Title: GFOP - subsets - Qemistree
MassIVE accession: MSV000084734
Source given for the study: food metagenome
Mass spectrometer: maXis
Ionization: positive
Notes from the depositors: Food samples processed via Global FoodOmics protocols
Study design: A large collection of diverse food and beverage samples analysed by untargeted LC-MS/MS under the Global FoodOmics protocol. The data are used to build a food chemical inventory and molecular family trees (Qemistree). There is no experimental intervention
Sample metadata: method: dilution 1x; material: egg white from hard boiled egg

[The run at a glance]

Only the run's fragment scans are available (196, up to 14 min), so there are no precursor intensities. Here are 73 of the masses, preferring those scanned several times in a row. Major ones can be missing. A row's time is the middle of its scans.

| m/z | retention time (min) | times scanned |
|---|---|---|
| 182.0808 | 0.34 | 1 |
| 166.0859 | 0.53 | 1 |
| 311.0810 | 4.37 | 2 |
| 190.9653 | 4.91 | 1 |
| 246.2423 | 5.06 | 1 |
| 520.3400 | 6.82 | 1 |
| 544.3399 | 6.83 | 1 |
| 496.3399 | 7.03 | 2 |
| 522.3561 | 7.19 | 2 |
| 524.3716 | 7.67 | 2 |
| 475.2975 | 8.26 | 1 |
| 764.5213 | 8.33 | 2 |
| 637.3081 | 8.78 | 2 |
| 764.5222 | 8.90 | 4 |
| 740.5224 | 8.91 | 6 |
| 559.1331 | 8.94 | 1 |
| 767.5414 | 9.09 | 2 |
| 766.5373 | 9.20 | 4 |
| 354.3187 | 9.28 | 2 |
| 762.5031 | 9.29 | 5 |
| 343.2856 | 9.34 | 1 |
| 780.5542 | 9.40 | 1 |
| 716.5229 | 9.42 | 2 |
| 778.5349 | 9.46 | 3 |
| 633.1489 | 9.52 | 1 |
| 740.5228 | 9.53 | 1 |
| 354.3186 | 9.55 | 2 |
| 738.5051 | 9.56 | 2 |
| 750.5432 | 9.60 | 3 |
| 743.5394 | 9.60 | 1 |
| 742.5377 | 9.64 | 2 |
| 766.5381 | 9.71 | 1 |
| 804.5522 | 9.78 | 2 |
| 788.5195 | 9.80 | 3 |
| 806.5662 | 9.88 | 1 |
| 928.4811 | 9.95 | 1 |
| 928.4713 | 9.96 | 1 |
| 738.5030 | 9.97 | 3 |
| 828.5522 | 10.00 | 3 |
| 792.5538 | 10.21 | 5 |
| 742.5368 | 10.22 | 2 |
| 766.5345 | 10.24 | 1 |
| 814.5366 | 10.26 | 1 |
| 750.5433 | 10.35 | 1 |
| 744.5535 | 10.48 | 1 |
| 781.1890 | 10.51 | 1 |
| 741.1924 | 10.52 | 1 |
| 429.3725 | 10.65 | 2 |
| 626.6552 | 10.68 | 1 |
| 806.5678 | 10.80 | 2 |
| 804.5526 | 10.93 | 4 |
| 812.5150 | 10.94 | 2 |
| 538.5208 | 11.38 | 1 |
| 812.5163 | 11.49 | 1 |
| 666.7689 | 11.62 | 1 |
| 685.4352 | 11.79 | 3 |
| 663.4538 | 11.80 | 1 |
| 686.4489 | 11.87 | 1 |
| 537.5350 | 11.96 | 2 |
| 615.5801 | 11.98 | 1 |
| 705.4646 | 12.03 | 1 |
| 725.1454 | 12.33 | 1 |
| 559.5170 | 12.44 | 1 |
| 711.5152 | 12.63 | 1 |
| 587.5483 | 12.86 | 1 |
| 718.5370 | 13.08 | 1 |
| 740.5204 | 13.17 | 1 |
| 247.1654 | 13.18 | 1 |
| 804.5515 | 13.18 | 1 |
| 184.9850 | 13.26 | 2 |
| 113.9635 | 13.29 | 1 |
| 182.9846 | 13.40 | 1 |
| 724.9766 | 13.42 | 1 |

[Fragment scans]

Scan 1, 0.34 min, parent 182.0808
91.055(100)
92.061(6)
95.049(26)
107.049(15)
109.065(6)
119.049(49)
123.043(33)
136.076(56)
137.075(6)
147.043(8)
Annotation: Level 2: Tyrosine | C9H11NO3 | [M+H]+ | NC(Cc1ccc(O)cc1)C(=O)O Ambiguous: 3-Hydroxyphenylalanine (NC(Cc1cccc(O)c1)C(=O)O) fits too. Belongs to Organic acids and derivatives > Carboxylic acids and derivatives.
Assigned peaks: 91.055: C7H7+ (loss of C2H5NO3); 95.049: C6H7O+ (loss of C3H5NO2); 107.049: C7H7O+ (loss of C2H5NO2); 109.065: C7H9O+ (loss of C2H3NO2); 119.049: C8H7O+ (loss of CH5NO2); 123.043: C7H7O2+ (loss of C2H5NO); 136.076: C8H10NO+ (loss of CH2O2); 147.043: C9H7O2+ (loss of H2O + NH3)

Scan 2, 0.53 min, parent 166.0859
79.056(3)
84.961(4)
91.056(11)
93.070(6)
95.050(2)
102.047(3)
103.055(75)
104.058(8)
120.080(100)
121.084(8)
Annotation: [M+H]+ of Phenylalanine (C9H11NO2); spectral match. NC(Cc1ccccc1)C(=O)O.
Assigned peaks: 93.070: C7H9+ (piece *Cc1ccccc1); 103.055: C8H7+ (loss of CH5NO2); 120.080: C8H10N+ phenylalanine immonium

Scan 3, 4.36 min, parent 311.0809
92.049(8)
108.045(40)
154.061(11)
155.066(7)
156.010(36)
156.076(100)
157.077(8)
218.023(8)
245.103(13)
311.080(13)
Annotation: [M+H]+ of C12H14N4O4S, probably Sulfadimethoxine, COc1cc(NS(=O)(=O)c2ccc(N)cc2)nc(OC)n1.
Candidates for C12H14N4O4S [M+H]+, with the chance of each: 0.79 Sulfadimethoxine, COc1cc(NS(=O)(=O)c2ccc(N)cc2)nc(OC)n1; 0.09 sulphamoprine, COc1cc(OC)nc(NS(=O)(=O)c2ccc(N)cc2)n1; 0.05 Sulfadoxine, COc1ncnc(NS(=O)(=O)c2ccc(N)cc2)c1OC; 0.07 not listed
Assigned peaks: 92.049: C6H6N+ (piece *c1ccc(N)cc1); 108.045: C6H6NO+; 154.061: C6H8N3O2+ (piece *Nc1cc(OC)nc(OC)n1); 156.010: C4H4N4OS+•; 156.076: C6H10N3O2+ (piece *Nc1cc(OC)nc(OC)n1); 218.023: C6H8N3O4S+ (piece *S(=O)(=O)Nc1cc(OC)nc(OC)n1); 245.103: C12H13N4O2+ (loss of H2O2S); 311.080: C12H15N4O4S+ (precursor)

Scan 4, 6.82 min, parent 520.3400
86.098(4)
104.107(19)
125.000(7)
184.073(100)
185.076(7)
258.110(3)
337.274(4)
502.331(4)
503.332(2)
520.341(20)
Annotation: lysophosphatidylcholine; LPC 18:2; C26H50NO7P; [M+H]+. Double-bond position and branching are not determined.
Assigned peaks: 104.107: C5H14NO+; 125.000: C2H6O4P+; 502.331: C26H49NO6P+ (loss of H2O); 520.341: C26H51NO7P+ (precursor)

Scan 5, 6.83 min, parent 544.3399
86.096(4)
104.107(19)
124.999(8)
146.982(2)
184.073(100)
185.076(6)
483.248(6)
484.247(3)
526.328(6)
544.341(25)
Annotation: Probably LPC 20:4, C28H50NO7P, as [M+H]+.
Assigned peaks: 86.096: C5H12N+; 104.107: C5H14NO+; 526.328: C28H49NO6P+ (loss of H2O); 544.341: C28H51NO7P+ (precursor)

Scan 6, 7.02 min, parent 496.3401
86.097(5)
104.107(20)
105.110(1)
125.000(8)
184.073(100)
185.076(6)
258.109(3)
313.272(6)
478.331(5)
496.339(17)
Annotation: Lipid: LPC 16:0 (C24H50NO7P, [M+H]+).
Assigned peaks: 104.107: C5H14NO+; 125.000: C2H6O4P+; 313.272: C19H37O3+ (loss of C5H14NO4P); 478.331: C24H49NO6P+ (loss of H2O); 496.339: C24H51NO7P+ (precursor)

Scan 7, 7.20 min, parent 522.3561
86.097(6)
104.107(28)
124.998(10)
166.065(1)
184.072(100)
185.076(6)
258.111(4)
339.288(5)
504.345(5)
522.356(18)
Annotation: Fragments are those of a lysophosphatidylcholine. Mass fits LPC 18:1, C26H52NO7P, as [M+H]+. Double-bond position and branching are not determined.
Assigned peaks: 86.097: C5H12N+; 104.107: C5H14NO+; 339.288: C21H39O3+ (loss of C5H14NO4P); 504.345: C26H51NO6P+ (loss of H2O); 522.356: C26H53NO7P+ (precursor)

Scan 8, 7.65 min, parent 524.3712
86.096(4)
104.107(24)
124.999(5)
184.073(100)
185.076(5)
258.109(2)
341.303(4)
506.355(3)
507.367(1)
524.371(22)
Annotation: [M+H]+ of LPC 18:0, C26H54NO7P (rule-based lipid annotation).
Assigned peaks: 104.107: C5H14NO+; 524.371: C26H55NO7P+ (precursor)

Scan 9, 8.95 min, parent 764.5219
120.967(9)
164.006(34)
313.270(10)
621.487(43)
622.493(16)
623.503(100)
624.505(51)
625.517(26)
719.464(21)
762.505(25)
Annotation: Fragments are those of a phosphatidylethanolamine. Mass fits PE 38:6, C43H74NO8P, as [M+H]+.
Assigned peaks: 623.503: C41H67O4+ (loss of C2H8NO4P); 625.517: C41H69O4+ (loss of C2H6NO4P); 719.464: C41H68O8P+ (loss of C2H7N)

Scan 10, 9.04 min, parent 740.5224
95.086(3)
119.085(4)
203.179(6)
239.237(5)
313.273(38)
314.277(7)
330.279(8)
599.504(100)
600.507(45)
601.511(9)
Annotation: Lipid: PE 36:4 (C41H74NO8P, [M+H]+).
Assigned peaks: 203.179: C15H23+; 239.237: C16H31O+; 313.273: C19H37O3+; 330.279: C22H36NO+; 599.504: C39H67O4+ (loss of C2H8NO4P)

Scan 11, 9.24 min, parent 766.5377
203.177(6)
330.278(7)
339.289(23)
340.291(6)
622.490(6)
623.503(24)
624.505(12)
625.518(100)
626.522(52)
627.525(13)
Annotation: Level 3: PE 38:5 | C43H76NO8P | [M+H]+.
Assigned peaks: 330.278: C22H36NO+; 339.289: C21H39O3+; 625.518: C41H69O4+ (loss of C2H8NO4P)

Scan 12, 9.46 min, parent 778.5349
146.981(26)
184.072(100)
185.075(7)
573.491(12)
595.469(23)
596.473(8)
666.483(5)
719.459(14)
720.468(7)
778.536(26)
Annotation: Lipid PC 36:6 (C44H76NO8P, [M+H]+); chains and positions are not fixed.
Assigned peaks: 573.491: C40H63NO+•; 666.483: C38H69NO6P+ (loss of C6H8O2); 778.536: C44H77NO8P+ (precursor)

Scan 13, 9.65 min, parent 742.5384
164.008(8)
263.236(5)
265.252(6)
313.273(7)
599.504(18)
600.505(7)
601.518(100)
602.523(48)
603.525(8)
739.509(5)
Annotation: phosphatidylethanolamine; PE 36:3; C41H76NO8P; [M+H]+. Sum composition; the individual chains are not resolved.
Assigned peaks: 263.236: C18H31O+; 265.252: C18H33O+; 313.273: C19H37O3+; 599.504: C39H67O4+; 601.518: C39H69O4+ (loss of C2H8NO4P)

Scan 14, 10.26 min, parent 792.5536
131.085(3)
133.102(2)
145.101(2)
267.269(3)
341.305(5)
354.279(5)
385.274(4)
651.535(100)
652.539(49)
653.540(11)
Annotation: phosphatidylethanolamine; PE 40:6; C45H78NO8P; [M+H]+.
Assigned peaks: 341.305: C21H41O3+; 354.279: C24H36NO+; 385.274: C25H37O3+; 651.535: C43H71O4+ (loss of C2H8NO4P)

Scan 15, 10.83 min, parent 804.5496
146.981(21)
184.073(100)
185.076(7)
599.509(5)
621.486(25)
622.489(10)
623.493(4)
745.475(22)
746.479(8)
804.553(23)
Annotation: Lipid PC 38:7 (C46H78NO8P, [M+H]+); chains and positions are not fixed.

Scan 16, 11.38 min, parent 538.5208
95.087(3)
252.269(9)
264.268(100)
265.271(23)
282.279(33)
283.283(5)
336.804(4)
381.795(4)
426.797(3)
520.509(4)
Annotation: [M+H]+ of Cer 18:1;O2/16:0, C34H67NO3 (rule-based lipid annotation).
Assigned peaks: 252.269: C17H34N+; 264.268: C18H34N+; 282.279: C18H36NO+

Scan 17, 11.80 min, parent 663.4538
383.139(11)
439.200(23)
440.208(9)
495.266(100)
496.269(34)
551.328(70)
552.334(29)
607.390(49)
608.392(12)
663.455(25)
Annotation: [M+H]+, C42H63O4P, CC(C)(C)c1ccc(OP(=O)(Oc2ccc(C(C)(C)C)cc2C(C)(C)C)Oc2ccc(C(C)(C)C)cc2C(C)(C)C)c(C(C)(C)C)c1, Tris(2,4-di-tert-butylphenyl)phosphate [level 2].
Assigned peaks: 383.139: C22H24O4P+; 495.266: C30H40O4P+ (loss of C12H24); 551.328: C34H48O4P+ (loss of C8H16); 607.390: C38H56O4P+ (loss of C4H8); 663.455: C42H64O4P+ (precursor)

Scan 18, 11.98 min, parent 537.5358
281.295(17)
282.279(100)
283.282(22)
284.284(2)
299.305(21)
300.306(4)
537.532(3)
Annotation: [M+H]+ of C34H68N2O2; a weak lead is N-[2-(hexadecanoylamino)ethyl]hexadecanamide, CCCCCCCCCCCCCCCC(=O)NCCNC(=O)CCCCCCCCCCCCCCC or something close to it. Class: Fatty Acyls.
Assigned peaks: 281.295: C18H37N2+; 282.279: C18H36NO+; 299.305: C18H39N2O+; 537.532: C34H69N2O2+ (precursor)

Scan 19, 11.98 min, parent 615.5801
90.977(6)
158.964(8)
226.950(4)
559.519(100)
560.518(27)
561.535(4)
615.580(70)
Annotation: Likely CCCCCCCCCCCCCCCCCC(=O)NCCNC(=O)CCCCCCCCCCCCCCCCC or a close isomer (C38H76N2O2, [M+Na]+). Class: Fatty Acyls. Another ion of the same compound would help confirm this.
Assigned peaks: 559.519: C34H68N2NaO2+ (loss of C4H8); 615.580: C38H76N2NaO2+ (precursor)

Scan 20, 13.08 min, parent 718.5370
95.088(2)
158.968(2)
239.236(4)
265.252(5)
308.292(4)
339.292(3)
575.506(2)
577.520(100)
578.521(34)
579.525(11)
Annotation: Level 3: PE 34:1 | C39H76NO8P | [M+H]+.
Assigned peaks: 265.252: C18H33O+; 577.520: C37H69O4+ (loss of C2H8NO4P)

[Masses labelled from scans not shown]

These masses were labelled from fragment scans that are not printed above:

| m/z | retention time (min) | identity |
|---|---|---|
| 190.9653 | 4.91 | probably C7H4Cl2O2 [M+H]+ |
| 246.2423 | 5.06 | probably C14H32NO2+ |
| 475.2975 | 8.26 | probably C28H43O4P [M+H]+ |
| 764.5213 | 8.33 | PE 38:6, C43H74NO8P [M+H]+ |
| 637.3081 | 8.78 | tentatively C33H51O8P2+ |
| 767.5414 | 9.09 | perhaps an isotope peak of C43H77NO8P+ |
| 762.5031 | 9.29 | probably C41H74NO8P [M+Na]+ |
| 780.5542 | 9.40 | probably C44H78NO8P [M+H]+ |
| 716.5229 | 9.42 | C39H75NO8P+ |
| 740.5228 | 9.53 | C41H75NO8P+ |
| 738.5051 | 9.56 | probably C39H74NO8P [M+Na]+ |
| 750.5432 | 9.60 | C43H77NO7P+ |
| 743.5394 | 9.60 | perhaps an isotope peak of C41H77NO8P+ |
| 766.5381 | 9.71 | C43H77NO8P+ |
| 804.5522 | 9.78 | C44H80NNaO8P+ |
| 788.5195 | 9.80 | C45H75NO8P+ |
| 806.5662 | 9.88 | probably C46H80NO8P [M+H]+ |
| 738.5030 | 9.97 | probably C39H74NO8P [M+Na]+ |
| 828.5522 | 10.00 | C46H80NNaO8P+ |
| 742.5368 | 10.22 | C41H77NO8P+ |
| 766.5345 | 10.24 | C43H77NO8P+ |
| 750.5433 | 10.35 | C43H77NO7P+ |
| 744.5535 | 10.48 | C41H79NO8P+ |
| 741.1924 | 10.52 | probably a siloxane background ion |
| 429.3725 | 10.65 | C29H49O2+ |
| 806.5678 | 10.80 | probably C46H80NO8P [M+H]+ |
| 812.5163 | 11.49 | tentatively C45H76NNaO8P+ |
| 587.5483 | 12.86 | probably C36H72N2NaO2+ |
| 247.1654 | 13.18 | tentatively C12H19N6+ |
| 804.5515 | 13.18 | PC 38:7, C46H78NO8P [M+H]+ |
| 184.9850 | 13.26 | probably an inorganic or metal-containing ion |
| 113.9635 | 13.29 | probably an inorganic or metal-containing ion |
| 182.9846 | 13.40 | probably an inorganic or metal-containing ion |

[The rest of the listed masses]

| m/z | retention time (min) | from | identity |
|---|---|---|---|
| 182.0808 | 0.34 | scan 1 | putatively Tyrosine or an isomer, C9H11NO3 [M+H]+ |
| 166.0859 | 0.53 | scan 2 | putatively Phenylalanine, C9H11NO2 [M+H]+ |
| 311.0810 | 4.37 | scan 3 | likely Sulfadimethoxine, C12H14N4O4S [M+H]+, often an added standard |
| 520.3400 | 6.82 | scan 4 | LPC 18:2, C26H50NO7P [M+H]+ |
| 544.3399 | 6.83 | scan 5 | likely LPC 20:4, C28H50NO7P [M+H]+ |
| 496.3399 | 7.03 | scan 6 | LPC 16:0, C24H50NO7P [M+H]+ |
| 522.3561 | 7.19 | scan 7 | LPC 18:1, C26H52NO7P [M+H]+ |
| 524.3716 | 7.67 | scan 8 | LPC 18:0, C26H54NO7P [M+H]+ |
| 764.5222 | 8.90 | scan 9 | PE 38:6, C43H74NO8P [M+H]+ |
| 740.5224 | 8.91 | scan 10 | PE 36:4, C41H74NO8P [M+H]+ |
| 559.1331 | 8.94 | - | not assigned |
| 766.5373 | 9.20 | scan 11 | PE 38:5, C43H76NO8P [M+H]+ |
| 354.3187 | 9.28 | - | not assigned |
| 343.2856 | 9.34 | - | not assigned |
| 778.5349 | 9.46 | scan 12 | PC 36:6, C44H76NO8P [M+H]+ |
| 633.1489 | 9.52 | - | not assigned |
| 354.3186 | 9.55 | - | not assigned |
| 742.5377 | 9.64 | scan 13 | PE 36:3, C41H76NO8P [M+H]+ |
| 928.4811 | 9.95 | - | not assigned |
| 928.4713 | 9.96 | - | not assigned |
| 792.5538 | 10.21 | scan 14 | PE 40:6, C45H78NO8P [M+H]+ |
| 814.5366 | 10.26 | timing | probably [M+Na]+ of the molecule that gives 792.5538 (PE 40:6) |
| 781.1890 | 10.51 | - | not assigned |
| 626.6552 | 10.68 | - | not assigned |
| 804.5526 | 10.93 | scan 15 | PC 38:7, C46H78NO8P [M+H]+ |
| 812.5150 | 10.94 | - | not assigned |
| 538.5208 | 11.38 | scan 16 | Cer 18:1;O2/16:0, C34H67NO3 [M+H]+ |
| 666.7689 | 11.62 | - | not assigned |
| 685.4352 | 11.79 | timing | probably [M+Na]+ of the molecule that gives 663.4538 (putatively Tris(2,4-di-tert-butylphenyl)phosphate), usually a lab contaminant |
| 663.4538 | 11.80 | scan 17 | putatively Tris(2,4-di-tert-butylphenyl)phosphate, C42H63O4P [M+H]+, usually a lab contaminant |
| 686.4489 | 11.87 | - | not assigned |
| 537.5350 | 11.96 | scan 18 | tentatively N-[2-(hexadecanoylamino)ethyl]hexadecanamide or an isomer, C34H68N2O2 [M+H]+, usually a lab contaminant |
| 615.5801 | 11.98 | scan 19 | likely CCCCCCCCCCCCCCCCCC(=O)NCCNC(=O)CCCCCCCCCCCCCCCCC or an isomer, C38H76N2O2 [M+Na]+, usually a lab contaminant |
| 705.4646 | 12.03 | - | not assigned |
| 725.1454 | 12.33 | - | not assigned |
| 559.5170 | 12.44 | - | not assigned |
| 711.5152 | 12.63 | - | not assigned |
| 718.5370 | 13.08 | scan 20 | PE 34:1, C39H76NO8P [M+H]+ |
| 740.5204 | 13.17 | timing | probably [M+Na]+ of the molecule that gives 718.5370 (PE 34:1) |
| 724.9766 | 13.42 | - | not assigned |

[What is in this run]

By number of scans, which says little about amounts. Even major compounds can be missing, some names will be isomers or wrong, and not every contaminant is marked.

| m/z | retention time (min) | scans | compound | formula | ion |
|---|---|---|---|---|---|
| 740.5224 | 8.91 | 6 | PE 36:4 | C41H74NO8P | [M+H]+ |
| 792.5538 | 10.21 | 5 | PE 40:6 | C45H78NO8P | [M+H]+ |
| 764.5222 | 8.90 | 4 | PE 38:6 | C43H74NO8P | [M+H]+ |
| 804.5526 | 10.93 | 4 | PC 38:7 | C46H78NO8P | [M+H]+ |
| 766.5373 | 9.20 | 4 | PE 38:5 | C43H76NO8P | [M+H]+ |
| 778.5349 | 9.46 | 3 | PC 36:6 | C44H76NO8P | [M+H]+ |
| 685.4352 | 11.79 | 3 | putatively Tris(2,4-di-tert-butylphenyl)phosphate, usually a lab contaminant | C42H63O4P | probably [M+Na]+ |
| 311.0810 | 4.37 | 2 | likely Sulfadimethoxine, often an added standard | C12H14N4O4S | [M+H]+ |
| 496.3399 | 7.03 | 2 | LPC 16:0 | C24H50NO7P | [M+H]+ |
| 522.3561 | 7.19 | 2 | LPC 18:1 | C26H52NO7P | [M+H]+ |
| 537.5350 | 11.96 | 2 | tentatively N-[2-(hexadecanoylamino)ethyl]hexadecanamide or an isomer, usually a lab contaminant | C34H68N2O2 | [M+H]+ |
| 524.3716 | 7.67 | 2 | LPC 18:0 | C26H54NO7P | [M+H]+ |
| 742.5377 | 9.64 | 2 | PE 36:3 | C41H76NO8P | [M+H]+ |
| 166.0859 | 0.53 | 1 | putatively Phenylalanine | C9H11NO2 | [M+H]+ |
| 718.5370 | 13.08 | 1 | PE 34:1 | C39H76NO8P | [M+H]+ |
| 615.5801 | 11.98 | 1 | likely CCCCCCCCCCCCCCCCCC(=O)NCCNC(=O)CCCCCCCCCCCCCCCCC or an isomer, usually a lab contaminant | C38H76N2O2 | [M+Na]+ |
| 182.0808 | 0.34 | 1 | putatively Tyrosine or an isomer | C9H11NO3 | [M+H]+ |
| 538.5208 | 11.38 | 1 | Cer 18:1;O2/16:0 | C34H67NO3 | [M+H]+ |
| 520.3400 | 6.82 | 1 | LPC 18:2 | C26H50NO7P | [M+H]+ |
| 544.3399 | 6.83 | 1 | likely LPC 20:4 | C28H50NO7P | [M+H]+ |